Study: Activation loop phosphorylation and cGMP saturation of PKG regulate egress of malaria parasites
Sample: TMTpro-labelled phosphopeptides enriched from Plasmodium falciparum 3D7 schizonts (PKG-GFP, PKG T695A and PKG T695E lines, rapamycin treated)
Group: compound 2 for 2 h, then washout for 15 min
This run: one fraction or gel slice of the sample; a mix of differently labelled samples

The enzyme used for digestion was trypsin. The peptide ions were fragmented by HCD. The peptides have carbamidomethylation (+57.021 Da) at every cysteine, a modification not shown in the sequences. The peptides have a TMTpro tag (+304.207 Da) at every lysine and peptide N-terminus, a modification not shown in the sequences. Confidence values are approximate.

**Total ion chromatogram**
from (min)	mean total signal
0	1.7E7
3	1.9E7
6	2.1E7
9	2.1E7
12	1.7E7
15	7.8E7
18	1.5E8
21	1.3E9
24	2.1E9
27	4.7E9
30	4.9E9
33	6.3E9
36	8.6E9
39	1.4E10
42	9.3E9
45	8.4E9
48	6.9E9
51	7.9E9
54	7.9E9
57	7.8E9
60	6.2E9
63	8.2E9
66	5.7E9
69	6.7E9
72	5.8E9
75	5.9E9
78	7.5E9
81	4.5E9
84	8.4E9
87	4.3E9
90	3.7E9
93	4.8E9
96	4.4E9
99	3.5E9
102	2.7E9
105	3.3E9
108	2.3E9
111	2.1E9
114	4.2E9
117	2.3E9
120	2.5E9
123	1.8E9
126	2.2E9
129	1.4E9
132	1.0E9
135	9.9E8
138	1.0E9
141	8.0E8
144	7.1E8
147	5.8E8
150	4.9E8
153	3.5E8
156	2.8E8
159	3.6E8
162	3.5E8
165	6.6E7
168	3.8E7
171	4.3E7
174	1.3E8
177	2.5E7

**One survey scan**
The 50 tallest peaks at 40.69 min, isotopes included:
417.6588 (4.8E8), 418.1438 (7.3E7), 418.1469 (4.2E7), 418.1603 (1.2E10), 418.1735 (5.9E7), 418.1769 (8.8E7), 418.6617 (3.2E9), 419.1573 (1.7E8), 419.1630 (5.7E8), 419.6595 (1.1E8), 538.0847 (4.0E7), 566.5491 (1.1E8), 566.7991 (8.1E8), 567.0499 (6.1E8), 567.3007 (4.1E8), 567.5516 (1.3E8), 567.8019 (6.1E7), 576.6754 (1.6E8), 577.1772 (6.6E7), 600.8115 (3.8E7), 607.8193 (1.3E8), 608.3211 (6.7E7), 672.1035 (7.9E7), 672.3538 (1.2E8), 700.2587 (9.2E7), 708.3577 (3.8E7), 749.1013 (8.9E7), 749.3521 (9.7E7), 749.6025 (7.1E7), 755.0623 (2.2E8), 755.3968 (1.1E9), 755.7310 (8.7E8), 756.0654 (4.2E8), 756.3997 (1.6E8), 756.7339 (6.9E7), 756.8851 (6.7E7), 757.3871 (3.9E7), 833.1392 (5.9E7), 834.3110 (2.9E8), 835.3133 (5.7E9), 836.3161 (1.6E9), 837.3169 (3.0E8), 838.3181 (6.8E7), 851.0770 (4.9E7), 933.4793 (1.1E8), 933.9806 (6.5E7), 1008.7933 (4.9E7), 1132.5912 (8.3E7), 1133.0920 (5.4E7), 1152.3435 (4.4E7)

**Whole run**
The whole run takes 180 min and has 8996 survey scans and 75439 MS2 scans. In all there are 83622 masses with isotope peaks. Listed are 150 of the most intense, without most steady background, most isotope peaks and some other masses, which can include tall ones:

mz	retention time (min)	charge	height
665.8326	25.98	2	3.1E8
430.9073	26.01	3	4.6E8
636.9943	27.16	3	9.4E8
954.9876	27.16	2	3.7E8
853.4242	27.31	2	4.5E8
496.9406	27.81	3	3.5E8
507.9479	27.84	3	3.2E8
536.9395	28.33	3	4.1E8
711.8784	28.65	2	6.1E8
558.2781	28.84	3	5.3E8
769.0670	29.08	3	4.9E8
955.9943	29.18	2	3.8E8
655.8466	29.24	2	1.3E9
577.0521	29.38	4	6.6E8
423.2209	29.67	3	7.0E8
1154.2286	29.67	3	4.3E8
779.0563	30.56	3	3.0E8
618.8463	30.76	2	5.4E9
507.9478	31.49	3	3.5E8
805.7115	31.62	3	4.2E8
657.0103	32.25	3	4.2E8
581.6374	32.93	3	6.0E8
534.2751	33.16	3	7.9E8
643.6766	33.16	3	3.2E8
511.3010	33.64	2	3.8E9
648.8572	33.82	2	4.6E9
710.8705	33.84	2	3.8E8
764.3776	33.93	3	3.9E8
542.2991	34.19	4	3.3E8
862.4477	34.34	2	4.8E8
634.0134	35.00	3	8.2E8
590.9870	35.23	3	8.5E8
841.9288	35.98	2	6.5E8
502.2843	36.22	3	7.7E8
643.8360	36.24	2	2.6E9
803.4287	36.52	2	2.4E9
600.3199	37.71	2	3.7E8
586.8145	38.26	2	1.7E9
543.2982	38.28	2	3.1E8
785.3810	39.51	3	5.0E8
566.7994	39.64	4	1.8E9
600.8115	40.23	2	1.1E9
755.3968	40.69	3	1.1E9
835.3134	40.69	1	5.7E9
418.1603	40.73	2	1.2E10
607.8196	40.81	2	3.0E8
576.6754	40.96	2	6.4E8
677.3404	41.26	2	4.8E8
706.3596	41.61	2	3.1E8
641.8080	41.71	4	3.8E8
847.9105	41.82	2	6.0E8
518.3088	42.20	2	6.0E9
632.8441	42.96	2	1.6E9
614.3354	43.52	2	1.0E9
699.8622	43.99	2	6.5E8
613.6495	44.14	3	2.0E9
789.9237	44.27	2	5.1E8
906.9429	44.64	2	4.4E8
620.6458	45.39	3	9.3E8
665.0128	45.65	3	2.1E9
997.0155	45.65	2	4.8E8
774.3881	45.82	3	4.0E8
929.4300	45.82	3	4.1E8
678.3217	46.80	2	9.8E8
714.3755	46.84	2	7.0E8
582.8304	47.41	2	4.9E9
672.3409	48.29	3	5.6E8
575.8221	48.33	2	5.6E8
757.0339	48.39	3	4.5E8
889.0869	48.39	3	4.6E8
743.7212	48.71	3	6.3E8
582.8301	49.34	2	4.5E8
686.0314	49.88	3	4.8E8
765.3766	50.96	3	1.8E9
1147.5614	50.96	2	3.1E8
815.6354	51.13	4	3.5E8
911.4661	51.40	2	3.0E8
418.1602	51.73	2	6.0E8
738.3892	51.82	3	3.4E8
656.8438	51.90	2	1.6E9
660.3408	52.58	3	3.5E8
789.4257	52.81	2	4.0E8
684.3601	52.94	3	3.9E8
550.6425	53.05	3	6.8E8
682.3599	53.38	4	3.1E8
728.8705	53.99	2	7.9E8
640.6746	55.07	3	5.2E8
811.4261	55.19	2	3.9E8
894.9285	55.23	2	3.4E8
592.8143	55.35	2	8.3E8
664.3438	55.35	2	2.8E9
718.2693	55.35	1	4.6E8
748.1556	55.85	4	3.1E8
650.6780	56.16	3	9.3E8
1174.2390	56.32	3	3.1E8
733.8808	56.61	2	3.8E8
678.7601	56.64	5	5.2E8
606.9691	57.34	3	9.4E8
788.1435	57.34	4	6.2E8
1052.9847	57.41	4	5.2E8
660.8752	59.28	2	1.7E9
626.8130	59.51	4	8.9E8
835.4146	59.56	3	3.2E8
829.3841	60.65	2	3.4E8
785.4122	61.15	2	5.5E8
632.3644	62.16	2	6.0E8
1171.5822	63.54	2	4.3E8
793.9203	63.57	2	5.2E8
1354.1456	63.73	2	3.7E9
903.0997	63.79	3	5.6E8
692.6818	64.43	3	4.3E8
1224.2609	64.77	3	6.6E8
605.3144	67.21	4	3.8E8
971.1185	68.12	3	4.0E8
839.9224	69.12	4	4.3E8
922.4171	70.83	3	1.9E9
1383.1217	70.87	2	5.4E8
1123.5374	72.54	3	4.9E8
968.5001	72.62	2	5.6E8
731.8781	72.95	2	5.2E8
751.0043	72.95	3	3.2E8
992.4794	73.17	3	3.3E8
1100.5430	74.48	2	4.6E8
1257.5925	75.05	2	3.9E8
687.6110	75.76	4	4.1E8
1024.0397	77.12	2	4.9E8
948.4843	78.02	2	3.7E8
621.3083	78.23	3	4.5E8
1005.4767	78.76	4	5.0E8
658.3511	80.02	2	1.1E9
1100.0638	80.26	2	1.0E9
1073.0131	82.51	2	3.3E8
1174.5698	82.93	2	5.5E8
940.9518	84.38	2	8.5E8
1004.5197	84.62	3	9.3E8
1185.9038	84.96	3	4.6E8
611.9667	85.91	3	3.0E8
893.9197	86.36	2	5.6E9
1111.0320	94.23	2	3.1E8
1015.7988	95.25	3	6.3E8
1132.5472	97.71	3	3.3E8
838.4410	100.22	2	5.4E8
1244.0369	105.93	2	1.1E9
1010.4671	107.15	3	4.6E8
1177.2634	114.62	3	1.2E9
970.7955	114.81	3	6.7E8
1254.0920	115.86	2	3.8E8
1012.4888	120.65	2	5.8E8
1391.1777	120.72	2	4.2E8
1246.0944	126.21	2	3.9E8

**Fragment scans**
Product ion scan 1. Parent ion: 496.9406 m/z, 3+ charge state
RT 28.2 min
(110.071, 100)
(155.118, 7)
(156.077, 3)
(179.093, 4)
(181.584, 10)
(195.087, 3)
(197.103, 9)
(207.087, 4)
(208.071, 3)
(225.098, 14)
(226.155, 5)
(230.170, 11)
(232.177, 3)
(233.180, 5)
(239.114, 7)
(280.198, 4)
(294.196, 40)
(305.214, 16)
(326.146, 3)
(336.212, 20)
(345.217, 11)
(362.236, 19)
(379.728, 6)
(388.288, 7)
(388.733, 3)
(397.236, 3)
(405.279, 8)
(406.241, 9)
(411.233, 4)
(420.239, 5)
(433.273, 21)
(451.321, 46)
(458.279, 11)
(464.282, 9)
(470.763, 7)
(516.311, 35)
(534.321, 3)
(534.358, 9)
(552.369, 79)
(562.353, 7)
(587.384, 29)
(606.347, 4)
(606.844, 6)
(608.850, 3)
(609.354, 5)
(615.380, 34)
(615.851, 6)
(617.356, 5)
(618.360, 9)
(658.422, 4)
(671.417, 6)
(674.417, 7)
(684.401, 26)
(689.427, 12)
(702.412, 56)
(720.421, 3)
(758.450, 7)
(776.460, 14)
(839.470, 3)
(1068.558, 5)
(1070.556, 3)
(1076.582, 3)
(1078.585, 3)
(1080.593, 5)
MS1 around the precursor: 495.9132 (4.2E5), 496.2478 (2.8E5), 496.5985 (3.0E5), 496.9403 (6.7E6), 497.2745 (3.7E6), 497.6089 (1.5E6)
Suggested sequence: GAT[+79.9663]VSHTK, fairly high / GATVS[+79.9663]HTK, very low
Matched peaks for the first candidate: y1 at 451.32; y2 at 552.37; y3 at 689.43; y3^2+ at 345.22; y4 at 776.46; y4^2+ at 388.73; b1 at 362.24; b2 at 433.27; y2-H2O at 534.36; y3-H2O at 671.42; y3-H2O^2+ at 336.21; y4-H2O at 758.45; y4-H2O^2+ at 379.73; b3-H3PO4 at 516.31; b4-H3PO4 at 615.38; b5-H3PO4 at 702.41; b6-H3PO4 at 839.47; b6-H3PO4^2+ at 420.24; b7-H3PO4^2+ at 470.76; a2 at 405.28; precursor-H3PO4^3+ at 464.28; internal SH-CO at 197.10; internal SH-H2O at 207.09; internal SH at 225.10; internal HT at 239.11; internal SHT at 326.15; Imm-H at 110.07; tag ion at 305.21

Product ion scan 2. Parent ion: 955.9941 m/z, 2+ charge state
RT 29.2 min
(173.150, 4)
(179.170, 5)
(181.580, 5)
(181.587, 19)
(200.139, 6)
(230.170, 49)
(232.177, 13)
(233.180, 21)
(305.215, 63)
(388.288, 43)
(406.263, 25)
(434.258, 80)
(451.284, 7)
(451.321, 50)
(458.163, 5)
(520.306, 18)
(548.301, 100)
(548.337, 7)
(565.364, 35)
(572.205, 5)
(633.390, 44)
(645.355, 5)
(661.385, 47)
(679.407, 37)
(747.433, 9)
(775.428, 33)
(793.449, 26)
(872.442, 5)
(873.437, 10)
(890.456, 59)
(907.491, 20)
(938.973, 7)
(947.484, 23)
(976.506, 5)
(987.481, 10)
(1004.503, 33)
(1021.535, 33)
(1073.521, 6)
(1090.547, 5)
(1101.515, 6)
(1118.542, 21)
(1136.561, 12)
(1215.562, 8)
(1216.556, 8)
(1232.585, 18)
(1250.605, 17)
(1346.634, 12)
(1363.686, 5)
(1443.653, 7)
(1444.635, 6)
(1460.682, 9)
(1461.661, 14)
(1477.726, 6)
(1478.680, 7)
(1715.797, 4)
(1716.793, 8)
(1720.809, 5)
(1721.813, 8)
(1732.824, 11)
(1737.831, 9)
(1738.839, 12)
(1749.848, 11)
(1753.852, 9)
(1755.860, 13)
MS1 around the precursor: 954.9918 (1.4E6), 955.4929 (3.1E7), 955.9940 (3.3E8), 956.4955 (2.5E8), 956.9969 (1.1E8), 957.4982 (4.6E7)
Suggested sequence: ENINDNNNNNK, high
Matched peaks: y1 at 451.32; y2 at 565.36; y3 at 679.41; y4 at 793.45; y5 at 907.49; y6 at 1021.54; y7 at 1136.56; y8 at 1250.61; y9 at 1363.69; y10 at 1477.73; b1 at 434.26; b2 at 548.30; b3 at 661.39; b4 at 775.43; b5 at 890.46; b6 at 1004.50; b7 at 1118.54; b8 at 1232.59; b9 at 1346.63; b10 at 1460.68; y2-NH3 at 548.34; b5-H2O at 872.44; b5-NH3 at 873.44; b6-NH3 at 987.48; b7-NH3 at 1101.52; b8-NH3 at 1215.56; b10-NH3 at 1443.65; a1 at 406.26; a2 at 520.31; a3 at 633.39; a4 at 747.43; a6 at 976.51; a7 at 1090.55; precursor-NH3^2+ at 947.48; internal NDNN at 458.16; tag ion at 305.22; b8-NH3 isotope at 1216.56

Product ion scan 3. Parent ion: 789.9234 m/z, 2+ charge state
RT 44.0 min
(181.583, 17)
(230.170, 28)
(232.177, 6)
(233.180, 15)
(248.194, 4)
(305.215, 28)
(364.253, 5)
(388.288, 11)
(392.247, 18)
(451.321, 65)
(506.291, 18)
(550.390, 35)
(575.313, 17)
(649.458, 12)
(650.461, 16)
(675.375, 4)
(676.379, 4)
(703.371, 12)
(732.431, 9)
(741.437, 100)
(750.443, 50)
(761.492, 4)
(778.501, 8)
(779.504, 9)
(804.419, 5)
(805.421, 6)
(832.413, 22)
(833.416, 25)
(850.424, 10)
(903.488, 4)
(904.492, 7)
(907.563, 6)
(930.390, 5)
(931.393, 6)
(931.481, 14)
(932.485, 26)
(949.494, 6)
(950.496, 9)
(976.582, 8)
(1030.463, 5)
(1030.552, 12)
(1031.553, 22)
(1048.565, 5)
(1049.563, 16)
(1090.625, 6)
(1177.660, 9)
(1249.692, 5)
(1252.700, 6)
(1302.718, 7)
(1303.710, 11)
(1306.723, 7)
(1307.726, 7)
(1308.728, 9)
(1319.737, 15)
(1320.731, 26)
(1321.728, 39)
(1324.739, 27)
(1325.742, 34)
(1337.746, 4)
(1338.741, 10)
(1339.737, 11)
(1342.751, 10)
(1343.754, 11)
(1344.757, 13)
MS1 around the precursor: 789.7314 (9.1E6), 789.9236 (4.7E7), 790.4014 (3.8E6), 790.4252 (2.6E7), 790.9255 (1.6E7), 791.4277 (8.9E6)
Suggested sequence: SNS[+79.9663]QEVVK, high
Matched peaks: y1 at 451.32; y2 at 550.39; y3 at 649.46; y4 at 778.50; b1 at 392.25; b2 at 506.29; b5 at 930.39; b3-H3PO4 at 575.31; b4-H3PO4 at 703.37; b5-H3PO4 at 832.41; b6-H3PO4 at 931.48; b7-H3PO4 at 1030.55; a1 at 364.25; tag ion at 305.22; b5 isotope at 931.39

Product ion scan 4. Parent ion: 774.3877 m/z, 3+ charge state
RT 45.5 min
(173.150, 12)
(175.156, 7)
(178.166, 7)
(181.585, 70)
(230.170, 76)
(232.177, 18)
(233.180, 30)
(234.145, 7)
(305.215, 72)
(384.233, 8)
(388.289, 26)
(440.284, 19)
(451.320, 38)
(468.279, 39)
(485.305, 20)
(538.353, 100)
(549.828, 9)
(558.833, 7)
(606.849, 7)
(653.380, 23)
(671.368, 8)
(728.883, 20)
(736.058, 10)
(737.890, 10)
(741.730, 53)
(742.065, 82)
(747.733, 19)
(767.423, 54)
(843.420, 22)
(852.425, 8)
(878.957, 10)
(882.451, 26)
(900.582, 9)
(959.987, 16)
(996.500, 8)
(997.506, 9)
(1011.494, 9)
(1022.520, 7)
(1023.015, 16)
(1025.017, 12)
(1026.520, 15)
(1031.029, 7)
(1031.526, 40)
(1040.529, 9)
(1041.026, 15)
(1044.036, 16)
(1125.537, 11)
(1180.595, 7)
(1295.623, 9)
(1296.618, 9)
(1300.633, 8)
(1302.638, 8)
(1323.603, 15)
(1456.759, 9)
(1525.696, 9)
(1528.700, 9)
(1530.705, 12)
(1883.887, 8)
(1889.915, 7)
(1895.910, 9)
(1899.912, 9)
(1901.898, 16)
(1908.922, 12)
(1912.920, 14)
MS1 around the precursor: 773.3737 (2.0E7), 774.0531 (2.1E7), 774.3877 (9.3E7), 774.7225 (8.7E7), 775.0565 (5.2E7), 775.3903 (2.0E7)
Suggested sequence: YKS[+79.9663]ENEDNDSK, high
Matched peaks: y1 at 451.32; y2 at 538.35; y3 at 653.38; y4 at 767.42; y5 at 882.45; y6 at 1011.49; y7 at 1125.54; b1 at 468.28; b2 at 900.58; y9-H3PO4 at 1323.60; b3-H3PO4^2+ at 485.31; b4-H3PO4^2+ at 549.83; b5-H3PO4^2+ at 606.85; b6-H3PO4^2+ at 671.37; b7-H3PO4 at 1456.76; b7-H3PO4^2+ at 728.88; b9-H3PO4^2+ at 843.42; a1 at 440.28; precursor-H3PO4^3+ at 741.73; tag ion at 305.22; precursor-H3PO4^3+ isotope at 742.07

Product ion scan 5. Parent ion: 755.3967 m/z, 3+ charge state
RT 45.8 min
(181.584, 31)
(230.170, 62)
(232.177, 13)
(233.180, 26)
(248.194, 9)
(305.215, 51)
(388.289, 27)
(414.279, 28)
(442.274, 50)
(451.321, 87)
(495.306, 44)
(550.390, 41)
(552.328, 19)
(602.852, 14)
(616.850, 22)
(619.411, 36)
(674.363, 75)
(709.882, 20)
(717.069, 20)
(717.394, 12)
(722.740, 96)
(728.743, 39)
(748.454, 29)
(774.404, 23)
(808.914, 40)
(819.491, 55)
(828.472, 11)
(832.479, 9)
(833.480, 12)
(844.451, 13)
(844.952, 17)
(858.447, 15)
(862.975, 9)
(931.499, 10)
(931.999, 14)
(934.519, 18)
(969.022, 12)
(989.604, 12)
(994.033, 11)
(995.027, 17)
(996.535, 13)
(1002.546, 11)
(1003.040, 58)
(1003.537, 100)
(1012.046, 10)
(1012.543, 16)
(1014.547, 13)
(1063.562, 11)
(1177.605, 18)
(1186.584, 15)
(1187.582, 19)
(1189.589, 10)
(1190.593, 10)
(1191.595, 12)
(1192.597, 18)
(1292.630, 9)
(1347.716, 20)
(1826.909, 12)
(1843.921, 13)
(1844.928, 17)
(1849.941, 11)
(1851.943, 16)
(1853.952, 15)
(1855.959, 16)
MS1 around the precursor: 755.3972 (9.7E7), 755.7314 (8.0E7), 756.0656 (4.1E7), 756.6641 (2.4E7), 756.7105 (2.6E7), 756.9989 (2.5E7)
Suggested sequence: HKDNEDAES[+79.9663]VK, high
Matched peaks: y1 at 451.32; y2 at 550.39; y3 at 717.39; b1 at 442.27; b3 at 989.60; b3^2+ at 495.31; b4^2+ at 552.33; b5^2+ at 616.85; b6 at 1347.72; b6^2+ at 674.36; b7^2+ at 709.88; b8^2+ at 774.40; y3-H3PO4 at 619.41; y4-H3PO4 at 748.45; y5-H3PO4 at 819.49; y6-H3PO4 at 934.52; y7-H3PO4 at 1063.56; y8-H3PO4 at 1177.61; y9-H3PO4 at 1292.63; y10-H3PO4^2+ at 862.98; b9-H3PO4^2+ at 808.91; b10-H3PO4^2+ at 858.45; a1 at 414.28; precursor-H3PO4^3+ at 722.74; tag ion at 305.22

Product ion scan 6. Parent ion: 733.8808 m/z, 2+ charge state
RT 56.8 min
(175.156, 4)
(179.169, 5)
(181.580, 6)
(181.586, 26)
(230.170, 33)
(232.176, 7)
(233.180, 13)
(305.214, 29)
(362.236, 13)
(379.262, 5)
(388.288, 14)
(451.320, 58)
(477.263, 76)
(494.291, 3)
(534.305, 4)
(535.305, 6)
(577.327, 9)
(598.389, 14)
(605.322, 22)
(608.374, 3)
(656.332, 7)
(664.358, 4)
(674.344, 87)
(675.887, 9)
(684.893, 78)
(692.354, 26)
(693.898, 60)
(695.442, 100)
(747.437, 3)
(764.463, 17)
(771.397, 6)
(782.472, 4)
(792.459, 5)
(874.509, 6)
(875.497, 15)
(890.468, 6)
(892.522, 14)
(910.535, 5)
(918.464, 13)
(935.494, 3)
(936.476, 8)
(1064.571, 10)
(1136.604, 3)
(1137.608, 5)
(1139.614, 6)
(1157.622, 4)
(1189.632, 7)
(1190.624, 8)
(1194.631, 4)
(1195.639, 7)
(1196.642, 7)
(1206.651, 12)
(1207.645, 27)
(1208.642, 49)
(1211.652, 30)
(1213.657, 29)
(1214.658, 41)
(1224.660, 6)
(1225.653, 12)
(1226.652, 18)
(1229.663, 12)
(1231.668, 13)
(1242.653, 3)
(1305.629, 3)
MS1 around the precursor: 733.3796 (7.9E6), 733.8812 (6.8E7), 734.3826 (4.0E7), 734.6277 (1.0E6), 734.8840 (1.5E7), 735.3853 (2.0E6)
Suggested sequence: GDQS[+79.9663]PFK, high
Matched peaks: y1 at 451.32; y2 at 598.39; y3 at 695.44; b1 at 362.24; b2 at 477.26; b3 at 605.32; y4-H3PO4 at 764.46; y5-H3PO4 at 892.52; b4-H3PO4 at 674.34; b5-H3PO4 at 771.40; b6-H3PO4 at 918.46; a3 at 577.33; precursor-H3PO4^2+ at 684.89; tag ion at 305.21

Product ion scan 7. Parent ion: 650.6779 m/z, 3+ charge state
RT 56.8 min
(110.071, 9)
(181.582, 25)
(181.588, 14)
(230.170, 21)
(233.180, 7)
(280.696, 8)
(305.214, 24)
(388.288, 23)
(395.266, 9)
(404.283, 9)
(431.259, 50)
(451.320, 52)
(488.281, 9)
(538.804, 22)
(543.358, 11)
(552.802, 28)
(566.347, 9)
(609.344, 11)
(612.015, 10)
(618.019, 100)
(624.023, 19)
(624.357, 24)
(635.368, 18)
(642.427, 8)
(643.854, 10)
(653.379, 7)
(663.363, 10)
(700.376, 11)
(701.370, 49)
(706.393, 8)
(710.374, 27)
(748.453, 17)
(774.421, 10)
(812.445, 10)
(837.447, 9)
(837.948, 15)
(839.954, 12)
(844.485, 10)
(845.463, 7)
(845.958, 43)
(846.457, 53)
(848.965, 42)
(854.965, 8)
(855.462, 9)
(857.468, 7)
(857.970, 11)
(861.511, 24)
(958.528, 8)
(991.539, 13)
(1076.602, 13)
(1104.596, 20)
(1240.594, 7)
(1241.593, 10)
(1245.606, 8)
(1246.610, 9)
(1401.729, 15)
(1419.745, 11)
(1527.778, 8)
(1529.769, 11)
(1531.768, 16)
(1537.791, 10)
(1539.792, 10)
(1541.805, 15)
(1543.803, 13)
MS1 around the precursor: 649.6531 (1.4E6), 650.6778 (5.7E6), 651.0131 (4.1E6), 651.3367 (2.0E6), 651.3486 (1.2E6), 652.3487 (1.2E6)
Suggested sequence: VRVSDNELS[+79.9663]DK, high
Matched peaks: y1 at 451.32; y2 at 566.35; b1 at 404.28; b2^2+ at 280.70; b5 at 861.51; b5^2+ at 431.26; b6^2+ at 488.28; b7 at 1104.60; b7^2+ at 552.80; b8^2+ at 609.34; y3-H3PO4 at 635.37; y4-H3PO4 at 748.45; y6-H3PO4 at 991.54; b2-NH3 at 543.36; b3-NH3 at 642.43; b5-NH3 at 844.49; b6-NH3 at 958.53; b9-H3PO4^2+ at 643.85; b10-H3PO4 at 1401.73; b10-H3PO4^2+ at 701.37; a7 at 1076.60; precursor-H3PO4^3+ at 618.02; tag ion at 305.21

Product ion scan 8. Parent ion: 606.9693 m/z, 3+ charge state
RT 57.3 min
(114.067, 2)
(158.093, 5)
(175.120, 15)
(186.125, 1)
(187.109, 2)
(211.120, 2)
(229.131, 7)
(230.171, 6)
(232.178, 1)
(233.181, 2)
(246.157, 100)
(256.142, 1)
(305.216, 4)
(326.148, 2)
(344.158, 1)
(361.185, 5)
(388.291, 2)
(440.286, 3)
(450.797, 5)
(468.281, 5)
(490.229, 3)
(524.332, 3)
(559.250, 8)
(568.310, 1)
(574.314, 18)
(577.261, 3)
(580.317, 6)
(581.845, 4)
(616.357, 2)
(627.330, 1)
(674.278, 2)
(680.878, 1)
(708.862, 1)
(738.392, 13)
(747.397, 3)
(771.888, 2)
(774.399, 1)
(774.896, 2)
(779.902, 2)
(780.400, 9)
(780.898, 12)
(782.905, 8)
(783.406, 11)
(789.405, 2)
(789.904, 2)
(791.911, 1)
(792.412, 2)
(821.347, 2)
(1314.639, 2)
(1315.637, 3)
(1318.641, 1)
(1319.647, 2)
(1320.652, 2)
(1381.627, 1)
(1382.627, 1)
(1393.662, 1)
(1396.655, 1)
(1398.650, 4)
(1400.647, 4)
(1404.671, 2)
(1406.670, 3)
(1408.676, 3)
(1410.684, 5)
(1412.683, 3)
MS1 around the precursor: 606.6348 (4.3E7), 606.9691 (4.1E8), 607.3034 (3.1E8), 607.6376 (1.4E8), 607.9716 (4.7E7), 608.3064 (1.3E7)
Suggested sequence: YKFDS[+79.9663]EDAR, high
Matched peaks: y1 at 175.12; y2 at 246.16; y3 at 361.19; y4 at 490.23; b1 at 468.28; b2^2+ at 450.80; b3^2+ at 524.33; b4^2+ at 581.85; y1-NH3 at 158.09; y2-NH3 at 229.13; y3-NH3 at 344.16; y5-H3PO4 at 559.25; y6-H3PO4 at 674.28; y7-H3PO4 at 821.35; y8-H3PO4^2+ at 627.33; b5-H3PO4^2+ at 616.36; b6-H3PO4^2+ at 680.88; b7-H3PO4^2+ at 738.39; a1 at 440.29; precursor-H3PO4^3+ at 574.31; tag ion at 305.22

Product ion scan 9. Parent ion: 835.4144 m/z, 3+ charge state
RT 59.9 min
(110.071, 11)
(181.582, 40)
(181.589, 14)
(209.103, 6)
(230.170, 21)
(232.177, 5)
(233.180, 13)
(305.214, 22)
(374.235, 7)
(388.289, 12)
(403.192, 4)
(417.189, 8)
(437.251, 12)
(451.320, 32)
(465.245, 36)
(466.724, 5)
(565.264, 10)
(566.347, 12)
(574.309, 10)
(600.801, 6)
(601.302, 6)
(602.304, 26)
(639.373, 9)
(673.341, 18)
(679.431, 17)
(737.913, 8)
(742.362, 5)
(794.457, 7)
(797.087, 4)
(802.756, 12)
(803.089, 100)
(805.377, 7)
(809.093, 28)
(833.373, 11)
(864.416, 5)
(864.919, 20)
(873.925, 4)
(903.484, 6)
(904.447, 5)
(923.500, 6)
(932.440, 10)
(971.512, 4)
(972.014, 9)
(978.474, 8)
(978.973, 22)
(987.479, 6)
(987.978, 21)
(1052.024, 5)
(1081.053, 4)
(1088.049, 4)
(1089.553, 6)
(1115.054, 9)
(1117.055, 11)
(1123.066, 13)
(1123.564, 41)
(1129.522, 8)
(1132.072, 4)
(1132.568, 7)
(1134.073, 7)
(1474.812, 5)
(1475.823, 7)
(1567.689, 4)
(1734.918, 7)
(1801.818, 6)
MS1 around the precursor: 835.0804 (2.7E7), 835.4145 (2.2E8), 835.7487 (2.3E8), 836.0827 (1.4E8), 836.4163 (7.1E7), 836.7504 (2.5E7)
Suggested sequence: CHACVGGT[+79.9663]VVREDIDK, high
Matched peaks: y1 at 451.32; y2 at 566.35; y3 at 679.43; y4 at 794.46; y5 at 923.50; y8^2+ at 639.37; b1 at 465.25; b2 at 602.30; b3 at 673.34; b4 at 833.37; b4^2+ at 417.19; b5 at 932.44; b5^2+ at 466.72; y11-H3PO4 at 1474.81; y11-H3PO4^2+ at 737.91; y15-H3PO4^2+ at 971.51; b8-H3PO4 at 1129.52; b8-H3PO4^2+ at 565.26; b13-H3PO4^2+ at 864.42; b15-H3PO4^2+ at 978.47; a1 at 437.25; a2 at 574.31; a4 at 805.38; a5 at 904.45; precursor-H3PO4^3+ at 802.76; Imm-H at 110.07; tag ion at 305.21; y15-H3PO4^2+ isotope at 972.01; y11-H3PO4 isotope at 1475.82

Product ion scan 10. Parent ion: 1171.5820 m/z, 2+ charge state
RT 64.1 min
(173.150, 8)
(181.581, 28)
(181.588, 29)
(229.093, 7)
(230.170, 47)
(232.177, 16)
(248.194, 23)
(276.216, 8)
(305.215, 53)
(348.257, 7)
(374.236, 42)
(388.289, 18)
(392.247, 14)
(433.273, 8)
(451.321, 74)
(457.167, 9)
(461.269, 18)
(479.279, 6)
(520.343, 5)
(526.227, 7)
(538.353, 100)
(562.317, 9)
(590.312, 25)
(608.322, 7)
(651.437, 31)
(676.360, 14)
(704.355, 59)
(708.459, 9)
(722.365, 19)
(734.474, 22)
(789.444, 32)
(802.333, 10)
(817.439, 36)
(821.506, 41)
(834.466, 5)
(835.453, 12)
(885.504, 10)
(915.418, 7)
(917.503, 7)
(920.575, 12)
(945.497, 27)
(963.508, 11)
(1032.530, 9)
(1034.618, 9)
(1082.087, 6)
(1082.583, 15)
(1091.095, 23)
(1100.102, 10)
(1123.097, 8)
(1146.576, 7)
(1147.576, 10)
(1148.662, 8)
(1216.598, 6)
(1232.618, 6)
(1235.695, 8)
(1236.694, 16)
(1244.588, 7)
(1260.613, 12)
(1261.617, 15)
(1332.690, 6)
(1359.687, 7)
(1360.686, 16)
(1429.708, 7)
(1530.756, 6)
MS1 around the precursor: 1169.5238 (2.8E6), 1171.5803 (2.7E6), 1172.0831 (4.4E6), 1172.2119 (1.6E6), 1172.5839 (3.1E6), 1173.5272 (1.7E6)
Suggested sequence: SSENIQS[+79.9663]NNVSM[+15.9949]ISK, low / SS[+79.9663]ENIQSNNVSM[+15.9949]ISK, very low / S[+79.9663]SENIQSNNVSM[+15.9949]ISK, very low
Matched peaks for the first candidate: y1 at 451.32; y2 at 538.35; y3 at 651.44; y5 at 885.50; b1 at 392.25; b2 at 479.28; b3 at 608.32; b4 at 722.37; b5 at 835.45; b6 at 963.51; y2-H2O at 520.34; y4-CH4SO at 734.47; y5-CH4SO at 821.51; y6-CH4SO at 920.58; y7-CH4SO at 1034.62; y8-CH4SO at 1148.66; b2-H2O at 461.27; b3-H2O at 590.31; b4-H2O at 704.36; b5-H2O at 817.44; b6-H2O at 945.50; b7-H3PO4 at 1032.53; b8-H3PO4 at 1146.58; b9-H3PO4 at 1260.61; b10-H3PO4 at 1359.69; internal NN at 229.09; tag ion at 305.22; b9-H3PO4 isotope at 1261.62

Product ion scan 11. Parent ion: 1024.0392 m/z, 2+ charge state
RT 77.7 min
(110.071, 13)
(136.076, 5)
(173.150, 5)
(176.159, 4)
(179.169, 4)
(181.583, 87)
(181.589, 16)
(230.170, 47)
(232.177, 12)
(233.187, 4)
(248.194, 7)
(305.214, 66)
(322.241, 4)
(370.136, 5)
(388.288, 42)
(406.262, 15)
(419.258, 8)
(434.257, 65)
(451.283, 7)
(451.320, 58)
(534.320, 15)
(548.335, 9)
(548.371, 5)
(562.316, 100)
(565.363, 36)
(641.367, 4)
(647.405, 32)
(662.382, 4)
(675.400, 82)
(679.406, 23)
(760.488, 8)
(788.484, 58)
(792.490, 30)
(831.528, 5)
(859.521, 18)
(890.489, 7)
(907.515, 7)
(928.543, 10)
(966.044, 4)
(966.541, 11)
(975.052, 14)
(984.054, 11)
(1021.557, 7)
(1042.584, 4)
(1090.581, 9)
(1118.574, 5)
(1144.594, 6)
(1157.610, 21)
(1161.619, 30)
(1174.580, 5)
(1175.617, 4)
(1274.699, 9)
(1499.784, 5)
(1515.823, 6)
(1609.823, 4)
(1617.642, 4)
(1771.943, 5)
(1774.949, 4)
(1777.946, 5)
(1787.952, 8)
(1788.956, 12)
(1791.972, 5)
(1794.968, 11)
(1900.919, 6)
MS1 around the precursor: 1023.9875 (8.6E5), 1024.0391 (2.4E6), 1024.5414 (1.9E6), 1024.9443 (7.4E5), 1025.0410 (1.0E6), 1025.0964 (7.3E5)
Suggested sequence: EQIIAS[+79.9663]NDLNNK, high
Matched peaks: y1 at 451.32; y2 at 565.36; y3 at 679.41; y4 at 792.49; y5 at 907.52; y6 at 1021.56; b1 at 434.26; b2 at 562.32; b3 at 675.40; b4 at 788.48; b5 at 859.52; y2-NH3 at 548.34; y3-NH3 at 662.38; y5-NH3 at 890.49; y7-H3PO4 at 1090.58; y8-H3PO4 at 1161.62; y9-H3PO4 at 1274.70; b6-H3PO4 at 928.54; b7-H3PO4 at 1042.58; b8-H3PO4 at 1157.61; a1 at 406.26; a2 at 534.32; a3 at 647.41; a4 at 760.49; a5 at 831.53; precursor-H3PO4^2+ at 975.05; tag ion at 305.21

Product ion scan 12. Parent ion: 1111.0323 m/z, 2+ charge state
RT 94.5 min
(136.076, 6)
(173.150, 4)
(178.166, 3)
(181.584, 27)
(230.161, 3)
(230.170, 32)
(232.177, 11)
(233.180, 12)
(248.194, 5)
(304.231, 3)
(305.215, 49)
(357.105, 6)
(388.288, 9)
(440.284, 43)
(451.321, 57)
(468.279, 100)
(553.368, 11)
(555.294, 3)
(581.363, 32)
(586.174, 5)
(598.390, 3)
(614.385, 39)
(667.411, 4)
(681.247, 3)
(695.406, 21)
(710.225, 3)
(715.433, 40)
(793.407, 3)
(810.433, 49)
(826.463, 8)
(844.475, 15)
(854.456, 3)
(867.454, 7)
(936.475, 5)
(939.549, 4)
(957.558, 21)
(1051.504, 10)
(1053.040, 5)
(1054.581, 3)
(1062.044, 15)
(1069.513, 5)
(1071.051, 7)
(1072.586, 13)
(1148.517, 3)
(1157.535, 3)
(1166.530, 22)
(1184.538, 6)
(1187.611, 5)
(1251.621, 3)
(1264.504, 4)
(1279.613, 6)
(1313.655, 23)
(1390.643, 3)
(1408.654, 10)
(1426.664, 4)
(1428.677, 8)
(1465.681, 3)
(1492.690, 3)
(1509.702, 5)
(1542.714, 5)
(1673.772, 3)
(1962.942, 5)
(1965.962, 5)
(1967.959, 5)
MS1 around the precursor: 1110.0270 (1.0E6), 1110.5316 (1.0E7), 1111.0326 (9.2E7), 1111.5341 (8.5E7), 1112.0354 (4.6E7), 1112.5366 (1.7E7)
Suggested sequence: YINDGS[+79.9663]DDLETYK, high
Matched peaks: y1 at 451.32; y2 at 614.39; y3 at 715.43; y4 at 844.48; y5 at 957.56; y6 at 1072.59; y7 at 1187.61; b1 at 468.28; b2 at 581.36; b3 at 695.41; b4 at 810.43; b5 at 867.45; b8 at 1264.50; y4-H2O at 826.46; y5-H2O at 939.55; y6-H2O at 1054.58; y9-H3PO4 at 1313.66; y10-H3PO4 at 1428.68; y11-H3PO4 at 1542.71; b4-NH3 at 793.41; b6-H3PO4 at 936.48; b7-H3PO4 at 1051.50; b8-H3PO4 at 1166.53; b9-H3PO4 at 1279.61; b10-H3PO4 at 1408.65; b11-H3PO4 at 1509.70; a1 at 440.28; a2 at 553.37; a3 at 667.41; precursor-H3PO4^2+ at 1062.04; Imm-Y at 136.08; tag ion at 305.22

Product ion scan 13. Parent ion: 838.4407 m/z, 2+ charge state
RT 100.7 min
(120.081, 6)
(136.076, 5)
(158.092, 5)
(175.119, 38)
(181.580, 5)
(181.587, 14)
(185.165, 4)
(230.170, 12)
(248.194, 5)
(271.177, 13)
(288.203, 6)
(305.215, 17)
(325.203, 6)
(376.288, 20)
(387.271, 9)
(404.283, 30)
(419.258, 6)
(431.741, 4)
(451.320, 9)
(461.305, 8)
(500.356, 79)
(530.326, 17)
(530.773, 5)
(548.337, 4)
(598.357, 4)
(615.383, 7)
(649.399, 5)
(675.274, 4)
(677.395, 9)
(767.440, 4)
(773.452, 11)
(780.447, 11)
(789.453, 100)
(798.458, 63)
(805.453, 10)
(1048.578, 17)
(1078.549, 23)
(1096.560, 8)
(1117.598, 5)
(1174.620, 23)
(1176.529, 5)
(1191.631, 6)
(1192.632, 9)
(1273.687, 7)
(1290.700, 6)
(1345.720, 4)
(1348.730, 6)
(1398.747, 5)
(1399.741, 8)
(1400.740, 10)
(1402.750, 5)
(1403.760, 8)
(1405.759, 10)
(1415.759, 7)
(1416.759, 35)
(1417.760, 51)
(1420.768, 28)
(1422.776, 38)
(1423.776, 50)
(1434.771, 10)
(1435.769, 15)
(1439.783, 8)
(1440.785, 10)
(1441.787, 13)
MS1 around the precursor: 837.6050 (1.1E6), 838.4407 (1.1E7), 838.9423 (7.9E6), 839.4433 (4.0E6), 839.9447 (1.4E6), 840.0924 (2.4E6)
Suggested sequence: VGS[+79.9663]FQGTDIVIR, high
Matched peaks: y1 at 175.12; y2 at 288.20; y3 at 387.27; y4 at 500.36; y5 at 615.38; y7 at 773.45; y9 at 1048.58; b1 at 404.28; b2 at 461.31; b8 at 1176.53; y1-NH3 at 158.09; y2-NH3 at 271.18; y5-NH3 at 598.36; y10-H3PO4 at 1117.60; y11-H3PO4 at 1174.62; b3-H3PO4 at 530.33; b4-H3PO4 at 677.40; b5-H3PO4 at 805.45; b8-H3PO4 at 1078.55; b9-H3PO4 at 1191.63; b10-H3PO4 at 1290.70; a1 at 376.29; precursor-H3PO4^2+ at 789.45; Imm-F at 120.08; tag ion at 305.22; b9-H3PO4 isotope at 1192.63

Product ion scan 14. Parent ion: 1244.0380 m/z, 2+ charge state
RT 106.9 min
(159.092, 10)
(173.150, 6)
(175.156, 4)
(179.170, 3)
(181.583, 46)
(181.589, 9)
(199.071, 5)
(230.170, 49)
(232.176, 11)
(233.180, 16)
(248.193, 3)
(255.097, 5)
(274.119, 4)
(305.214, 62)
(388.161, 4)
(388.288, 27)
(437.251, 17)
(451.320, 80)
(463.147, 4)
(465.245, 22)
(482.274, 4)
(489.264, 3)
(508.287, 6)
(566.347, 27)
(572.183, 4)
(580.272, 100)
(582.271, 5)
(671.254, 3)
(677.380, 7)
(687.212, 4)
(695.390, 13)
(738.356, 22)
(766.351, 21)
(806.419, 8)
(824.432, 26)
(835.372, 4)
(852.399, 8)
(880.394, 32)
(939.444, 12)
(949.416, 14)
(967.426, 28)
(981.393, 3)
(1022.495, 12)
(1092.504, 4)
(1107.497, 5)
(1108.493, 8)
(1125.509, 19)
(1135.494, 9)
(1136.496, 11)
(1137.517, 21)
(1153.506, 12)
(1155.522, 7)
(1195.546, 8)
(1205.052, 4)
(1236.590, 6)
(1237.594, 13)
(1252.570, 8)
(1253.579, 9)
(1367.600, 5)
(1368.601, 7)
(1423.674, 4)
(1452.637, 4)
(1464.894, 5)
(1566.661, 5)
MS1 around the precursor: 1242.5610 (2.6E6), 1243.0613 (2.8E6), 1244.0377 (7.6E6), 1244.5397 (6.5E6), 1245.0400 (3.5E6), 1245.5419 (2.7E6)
Suggested sequence: CDWNSWVDT[+79.9663]DEEDK, high
Matched peaks: y1 at 451.32; y2 at 566.35; y3 at 695.39; y4 at 824.43; b1 at 465.25; b2 at 580.27; b3 at 766.35; b4 at 880.39; b5 at 967.43; b6 at 1153.51; b7 at 1252.57; b8 at 1367.60; y3-H2O at 677.38; y4-H2O at 806.42; y6-H3PO4 at 1022.50; y7-H3PO4 at 1137.52; y8-H3PO4 at 1236.59; b5-H2O at 949.42; b6-H2O at 1135.49; a1 at 437.25; a3 at 738.36; a4 at 852.40; a6 at 1125.51; internal SW at 274.12; internal WNS at 388.16; Imm-W at 159.09; tag ion at 305.21; b6-H2O isotope at 1136.50; b7 isotope at 1253.58; b8 isotope at 1368.60

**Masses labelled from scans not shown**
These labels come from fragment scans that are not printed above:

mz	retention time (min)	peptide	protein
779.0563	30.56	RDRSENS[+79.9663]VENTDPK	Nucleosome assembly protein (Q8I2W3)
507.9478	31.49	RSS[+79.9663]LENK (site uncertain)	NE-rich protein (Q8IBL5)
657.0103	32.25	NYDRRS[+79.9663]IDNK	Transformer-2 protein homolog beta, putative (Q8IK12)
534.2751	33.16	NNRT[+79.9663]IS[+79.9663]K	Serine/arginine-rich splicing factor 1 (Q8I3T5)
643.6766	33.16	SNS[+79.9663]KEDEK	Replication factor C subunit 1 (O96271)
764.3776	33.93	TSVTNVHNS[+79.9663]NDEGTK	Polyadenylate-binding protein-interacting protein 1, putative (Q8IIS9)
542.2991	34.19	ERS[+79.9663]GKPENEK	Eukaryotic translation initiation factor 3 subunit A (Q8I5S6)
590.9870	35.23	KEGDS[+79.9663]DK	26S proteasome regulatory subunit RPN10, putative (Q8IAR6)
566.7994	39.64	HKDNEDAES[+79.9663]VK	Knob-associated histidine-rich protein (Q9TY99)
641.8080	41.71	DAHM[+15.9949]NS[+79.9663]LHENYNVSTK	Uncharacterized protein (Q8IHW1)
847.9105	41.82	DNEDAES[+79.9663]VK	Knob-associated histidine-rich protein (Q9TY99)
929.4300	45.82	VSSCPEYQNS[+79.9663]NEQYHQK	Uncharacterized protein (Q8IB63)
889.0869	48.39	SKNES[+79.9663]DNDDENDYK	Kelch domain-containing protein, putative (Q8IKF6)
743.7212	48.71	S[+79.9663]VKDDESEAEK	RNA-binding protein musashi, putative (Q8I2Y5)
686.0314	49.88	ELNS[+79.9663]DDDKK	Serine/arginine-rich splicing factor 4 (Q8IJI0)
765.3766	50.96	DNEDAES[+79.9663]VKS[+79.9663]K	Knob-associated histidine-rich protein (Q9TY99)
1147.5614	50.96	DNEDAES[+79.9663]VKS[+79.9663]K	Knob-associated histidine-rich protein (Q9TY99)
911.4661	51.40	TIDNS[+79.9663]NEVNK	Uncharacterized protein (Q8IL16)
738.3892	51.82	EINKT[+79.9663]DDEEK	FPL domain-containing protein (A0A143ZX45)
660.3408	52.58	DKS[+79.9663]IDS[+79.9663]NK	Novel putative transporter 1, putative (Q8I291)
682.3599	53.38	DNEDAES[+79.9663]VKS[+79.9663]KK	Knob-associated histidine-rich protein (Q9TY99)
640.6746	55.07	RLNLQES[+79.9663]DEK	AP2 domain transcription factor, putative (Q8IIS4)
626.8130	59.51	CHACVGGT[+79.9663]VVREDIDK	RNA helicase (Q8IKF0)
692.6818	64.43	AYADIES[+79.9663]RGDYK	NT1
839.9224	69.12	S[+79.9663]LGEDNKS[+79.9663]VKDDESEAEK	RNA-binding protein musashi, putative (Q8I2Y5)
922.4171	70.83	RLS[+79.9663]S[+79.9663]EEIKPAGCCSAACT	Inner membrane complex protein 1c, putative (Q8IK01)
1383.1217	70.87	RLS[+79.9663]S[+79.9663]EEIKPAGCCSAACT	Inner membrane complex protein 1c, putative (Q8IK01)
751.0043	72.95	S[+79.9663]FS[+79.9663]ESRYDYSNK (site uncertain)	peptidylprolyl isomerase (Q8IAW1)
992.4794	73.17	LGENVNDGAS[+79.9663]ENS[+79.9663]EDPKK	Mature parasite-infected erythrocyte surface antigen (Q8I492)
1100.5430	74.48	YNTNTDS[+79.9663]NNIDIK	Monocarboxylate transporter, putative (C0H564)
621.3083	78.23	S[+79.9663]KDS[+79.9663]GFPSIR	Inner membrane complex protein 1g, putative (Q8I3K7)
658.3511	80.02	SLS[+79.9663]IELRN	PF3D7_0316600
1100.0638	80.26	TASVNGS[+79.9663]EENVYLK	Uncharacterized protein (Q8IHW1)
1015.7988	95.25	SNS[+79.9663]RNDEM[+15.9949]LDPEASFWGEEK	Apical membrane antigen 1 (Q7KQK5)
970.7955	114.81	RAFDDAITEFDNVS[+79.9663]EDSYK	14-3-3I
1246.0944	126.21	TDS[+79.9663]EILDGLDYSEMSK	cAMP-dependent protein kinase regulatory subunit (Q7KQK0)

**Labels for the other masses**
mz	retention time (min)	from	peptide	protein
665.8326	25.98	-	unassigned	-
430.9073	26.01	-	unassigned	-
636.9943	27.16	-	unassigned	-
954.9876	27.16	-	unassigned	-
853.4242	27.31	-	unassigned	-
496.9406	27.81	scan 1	GAT[+79.9663]VSHTK (site uncertain)	SERA6
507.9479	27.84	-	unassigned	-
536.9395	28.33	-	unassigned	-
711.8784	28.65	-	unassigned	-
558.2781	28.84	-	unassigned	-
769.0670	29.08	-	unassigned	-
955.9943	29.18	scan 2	ENINDNNNNNK	glutamine--tRNA ligase (Q8IE10)
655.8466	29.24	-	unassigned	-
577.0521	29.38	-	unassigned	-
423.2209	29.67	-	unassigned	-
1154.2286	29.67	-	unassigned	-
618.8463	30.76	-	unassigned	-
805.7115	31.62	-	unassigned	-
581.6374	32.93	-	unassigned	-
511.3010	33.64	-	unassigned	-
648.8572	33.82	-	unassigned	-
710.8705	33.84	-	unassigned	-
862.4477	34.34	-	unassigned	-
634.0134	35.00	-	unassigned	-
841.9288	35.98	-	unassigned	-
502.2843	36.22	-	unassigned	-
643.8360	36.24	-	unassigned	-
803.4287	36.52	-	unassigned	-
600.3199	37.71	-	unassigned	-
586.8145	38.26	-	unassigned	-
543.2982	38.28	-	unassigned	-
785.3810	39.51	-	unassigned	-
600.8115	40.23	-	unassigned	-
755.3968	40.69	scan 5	HKDNEDAES[+79.9663]VK	Knob-associated histidine-rich protein (Q9TY99)
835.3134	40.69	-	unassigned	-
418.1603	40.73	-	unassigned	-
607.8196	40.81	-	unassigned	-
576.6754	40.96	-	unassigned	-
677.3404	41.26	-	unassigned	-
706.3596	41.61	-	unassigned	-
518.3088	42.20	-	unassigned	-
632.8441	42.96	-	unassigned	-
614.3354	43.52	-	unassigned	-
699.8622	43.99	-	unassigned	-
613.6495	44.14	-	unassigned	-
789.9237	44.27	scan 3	SNS[+79.9663]QEVVK	Probable cytosolic iron-sulfur protein assembly protein CIAO1 homolog (Q8I5V5)
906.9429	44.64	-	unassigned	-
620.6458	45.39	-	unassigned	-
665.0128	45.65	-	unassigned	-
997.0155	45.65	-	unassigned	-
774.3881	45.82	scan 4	YKS[+79.9663]ENEDNDSK	SRAP domain-containing protein, putative (Q8I624)
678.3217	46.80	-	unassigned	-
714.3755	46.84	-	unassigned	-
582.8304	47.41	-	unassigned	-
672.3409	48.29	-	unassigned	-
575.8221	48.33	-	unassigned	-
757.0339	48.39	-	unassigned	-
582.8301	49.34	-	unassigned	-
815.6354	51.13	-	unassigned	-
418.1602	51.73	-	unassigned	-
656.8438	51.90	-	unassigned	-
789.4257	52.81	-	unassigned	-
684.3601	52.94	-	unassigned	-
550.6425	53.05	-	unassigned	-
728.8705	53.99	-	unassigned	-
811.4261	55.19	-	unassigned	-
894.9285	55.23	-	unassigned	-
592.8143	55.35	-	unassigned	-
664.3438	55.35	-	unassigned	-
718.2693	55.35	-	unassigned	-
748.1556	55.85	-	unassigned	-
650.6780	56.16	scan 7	VRVSDNELS[+79.9663]DK	Eukaryotic translation initiation factor 3 subunit B (Q8I3T1)
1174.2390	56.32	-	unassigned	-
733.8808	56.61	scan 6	GDQS[+79.9663]PFK	DNA-directed RNA polymerase subunit (O77375)
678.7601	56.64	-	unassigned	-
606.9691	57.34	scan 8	YKFDS[+79.9663]EDAR	VIT
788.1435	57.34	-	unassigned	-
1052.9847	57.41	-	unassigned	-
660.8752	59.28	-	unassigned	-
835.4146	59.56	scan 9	CHACVGGT[+79.9663]VVREDIDK	RNA helicase (Q8IKF0)
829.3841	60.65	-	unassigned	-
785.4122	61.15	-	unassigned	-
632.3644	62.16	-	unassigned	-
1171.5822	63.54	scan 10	SSENIQS[+79.9663]NNVSM[+15.9949]ISK (site uncertain)	Nucleoside transporter 4 (Q8I2A8)
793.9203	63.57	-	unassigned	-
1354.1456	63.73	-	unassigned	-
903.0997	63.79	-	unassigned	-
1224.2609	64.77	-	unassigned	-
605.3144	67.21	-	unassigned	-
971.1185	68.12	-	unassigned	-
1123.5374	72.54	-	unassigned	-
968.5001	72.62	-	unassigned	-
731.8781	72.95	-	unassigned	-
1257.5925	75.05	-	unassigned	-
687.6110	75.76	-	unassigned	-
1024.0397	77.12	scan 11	EQIIAS[+79.9663]NDLNNK	Coatomer subunit gamma (Q8IHR6)
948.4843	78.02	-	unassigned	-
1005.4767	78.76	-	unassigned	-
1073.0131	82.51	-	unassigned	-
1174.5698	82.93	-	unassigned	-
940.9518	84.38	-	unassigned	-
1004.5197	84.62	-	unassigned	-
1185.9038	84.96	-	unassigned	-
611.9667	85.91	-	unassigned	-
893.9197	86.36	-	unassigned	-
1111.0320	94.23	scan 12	YINDGS[+79.9663]DDLETYK	Uncharacterized protein (Q8IB63)
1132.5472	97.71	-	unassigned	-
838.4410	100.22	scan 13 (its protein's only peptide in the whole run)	VGS[+79.9663]FQGTDIVIR	Pyruvate kinase (C6KTA4) (rests on one peptide)
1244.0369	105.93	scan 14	CDWNSWVDT[+79.9663]DEEDK	HSP90 co-chaperone p23 (Q8IKU1)
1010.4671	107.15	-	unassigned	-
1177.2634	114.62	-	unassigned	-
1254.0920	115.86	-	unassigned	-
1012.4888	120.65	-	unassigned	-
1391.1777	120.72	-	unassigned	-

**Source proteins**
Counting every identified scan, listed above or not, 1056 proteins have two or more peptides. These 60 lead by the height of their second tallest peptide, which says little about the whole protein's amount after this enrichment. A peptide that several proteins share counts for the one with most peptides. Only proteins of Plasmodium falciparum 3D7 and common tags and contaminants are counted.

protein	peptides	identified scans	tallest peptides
Knob-associated histidine-rich protein (PF3D7_0202000, Q9TY99)	20	208	1.8E9 1.8E9 6.0E8
RNA-binding protein musashi, putative (PF3D7_0916700, Q8I2Y5)	11	59	6.3E8 4.3E8 1.9E8
Polyadenylate-binding protein-interacting protein 1, putative (PF3D7_1107300, Q8IIS9)	35	132	4.0E8 3.9E8 3.9E8
Uncharacterized protein (PF3D7_1140400, Q8IHW1)	3	58	1.0E9 3.8E8 0
Uncharacterized protein (PF3D7_0822900, Q8IB63)	24	139	4.1E8 3.1E8 1.4E8
Uncharacterized protein (PF3D7_1445700, Q8IL16)	12	47	9.3E8 3.0E8 2.0E7
RNA-binding protein, putative (PF3D7_1110400, Q8IIQ7)	42	139	2.9E8 2.7E8 2.3E8
Serine/arginine-rich splicing factor 4 (PF3D7_1022400, Q8IJI0)	23	81	4.8E8 2.7E8 2.3E8
Transformer-2 protein homolog beta, putative (PF3D7_1002400.1, Q8IK12)	10	34	4.2E8 2.7E8 6.3E7
Mature parasite-infected erythrocyte surface antigen (PF3D7_0500800, Q8I492)	26	81	3.3E8 2.6E8 2.1E8
peptidylprolyl isomerase (PF3D7_0812500, Q8IAW1)	25	53	3.2E8 2.5E8 1.8E8
Serine/threonine-protein phosphatase (PF3D7_1018200, C6S3C9)	23	56	2.7E8 2.3E8 2.7E7
CCAAT-box DNA binding protein subunit B (PF3D7_0618000, C6KT20)	19	78	4.5E8 2.2E8 2.2E8
FPL domain-containing protein (PF3D7_0619000.2, A0A143ZX45)	11	26	3.4E8 2.2E8 1.6E8
Glideosome-associated protein 45 (GAP45, Q8I5I8)	11	58	2.1E8 2.0E8 1.1E8
P-type sodium-transporting ATPase4 (ATP4, A0A143ZZK9)	6	18	2.8E8 2.0E8 1.6E8
Nucleoside transporter 4 (PF3D7_0103200, Q8I2A8)	2	18	4.3E8 2.0E8
Probable cytosolic iron-sulfur protein assembly protein CIAO1 homolog (PF3D7_1209400, Q8I5V5)	13	31	5.1E8 1.9E8 1.7E8
Coronin (PF3D7_1251200, Q8I4S2)	9	37	2.6E8 1.8E8 3.1E7
26S proteasome regulatory subunit RPN10, putative (PF3D7_0807800, Q8IAR6)	6	18	8.5E8 1.8E8 2.9E6
Inner membrane complex protein 1g, putative (PF3D7_0525800, Q8I3K7)	8	24	4.5E8 1.7E8 4.8E7
cAMP-dependent protein kinase regulatory subunit (PF3D7_1223100, Q7KQK0)	4	136	3.9E8 1.6E8 7.0E6
Uncharacterized protein (PF3D7_0212500, O96205)	11	27	2.1E8 1.6E8 7.2E7
Eukaryotic translation initiation factor 3 subunit A (PF3D7_1212700, Q8I5S6)	14	40	3.3E8 1.5E8 1.1E8
Ubiquitin carboxyl-terminal hydrolase 1, putative (PF3D7_0104300, Q8I296)	26	62	1.4E8 1.2E8 7.9E7
14-3-3 protein I (14-3-3I, C0H4V6)	7	83	6.7E8 1.1E8 7.4E7
Vacuolar iron transporter (VIT, Q8I5I0)	3	16	9.4E8 1.1E8 6.3E7
Autophagy-related protein 23, putative (PF3D7_1126700, Q8II97)	5	11	2.7E8 1.1E8 2.0E7
Merozoite surface protein 2 (MSP2, P50498)	6	9	1.3E8 1.0E8 2.8E7
Ribosome quality control complex subunit 2 (PF3D7_1202600, A0A144A0J9)	17	41	1.4E8 9.8E7 7.7E7
Rhomboid-like protease (PF3D7_0506900, Q8I433)	9	23	2.1E8 9.4E7 1.2E7
CSC1-like protein, putative (PF3D7_1250200, Q8I4T2)	8	17	2.1E8 9.0E7 3.3E6
histone acetyltransferase (PF3D7_0416400, C0H4A7)	19	34	2.5E8 8.8E7 2.4E7
Uncharacterized protein (PF3D7_0108300, Q8I259)	13	30	1.0E8 8.8E7 1.2E7
Protein transport protein SEC7, putative (PF3D7_1442900, Q8IL42)	26	58	1.4E8 8.7E7 1.7E7
NE-rich protein (PF3D7_0723800, Q8IBL5)	23	44	3.5E8 8.7E7 3.9E7
Uncharacterized protein (PF3D7_1327300, A0A5K1K8E0)	19	37	1.7E8 8.5E7 2.3E7
Polyadenylate-binding protein (PF3D7_1224300, Q8I5H4)	10	30	1.9E8 8.4E7 1.2E7
Translation-enhancing factor (PF3D7_0202400, O96127)	12	21	1.6E8 8.2E7 5.1E7
Ran-specific GTPase-activating protein 1, putative (PF3D7_0419600, Q76NN6)	7	14	1.3E8 8.2E7 3.9E7
Vacuolar protein sorting-associated protein 9, putative (PF3D7_0815800, Q8IAZ5)	25	54	1.0E8 7.7E7 1.9E7
Proline--tRNA ligase (proRS, Q8I5R7)	3	6	3.0E8 7.6E7 2.8E7
Ubiquitin-like protein, putative (PF3D7_0922100, Q8I2T2)	21	39	1.9E8 7.2E7 5.1E7
RNA-binding protein, putative (PF3D7_0605100, C6KSP9)	4	32	1.3E8 7.2E7 5.1E7
Protein CINCH (PF3D7_0407800, Q9U0K8)	34	101	8.4E7 7.1E7 6.9E7
Uncharacterized protein (PF3D7_0529400.1, A0A143ZXE1)	16	65	1.9E8 7.1E7 6.8E7
RNA-binding protein, putative (PF3D7_1004400, Q8IJZ3)	19	38	9.5E7 7.0E7 2.6E7
Early transcribed membrane protein 5 (PF3D7_0532100, A0A5K1K7X4)	6	20	8.0E7 6.8E7 3.8E7
AP2 domain transcription factor, putative (PF3D7_1107800, Q8IIS4)	25	71	5.2E8 6.7E7 5.6E7
HECT-type E3 ubiquitin transferase (PF3D7_0704600, C0H4K6)	17	33	1.1E8 6.6E7 5.6E7
NTF2 domain-containing protein (PF3D7_1423700, Q8ILL5)	14	31	1.4E8 6.6E7 4.2E7
Histone deacetylase complex subunit SAP18, putative (PF3D7_0711400, Q8IBX6)	9	26	7.5E7 6.5E7 8.0E6
Myosin E, putative (PF3D7_0613900, C6KSY1)	20	74	1.1E8 6.4E7 4.7E7
Uncharacterized protein (PF3D7_0918700, Q8I2W6)	6	15	7.8E7 6.4E7 1.7E7
Chromatin remodeling protein (PF3D7_1104200, Q8IIW0)	9	45	9.7E7 6.2E7 3.4E7
Uncharacterized protein (PF3D7_0507800, Q8I425)	9	25	6.8E7 6.2E7 1.5E7
TOM1-like protein, putative (PF3D7_1307700, Q8IEN8)	9	17	3.9E8 6.1E7 1.5E7
Chromodomain-helicase-DNA-binding protein 1 homolog, putative (PF3D7_1023900, Q8IJG6)	26	51	1.6E8 6.0E7 5.2E7
Uncharacterized protein (PF3D7_0723400, Q8IBL9)	15	23	9.1E7 6.0E7 2.6E7
PUB domain-containing protein, putative (PF3D7_0813500, Q8IAX1)	9	14	1.6E8 6.0E7 1.9E7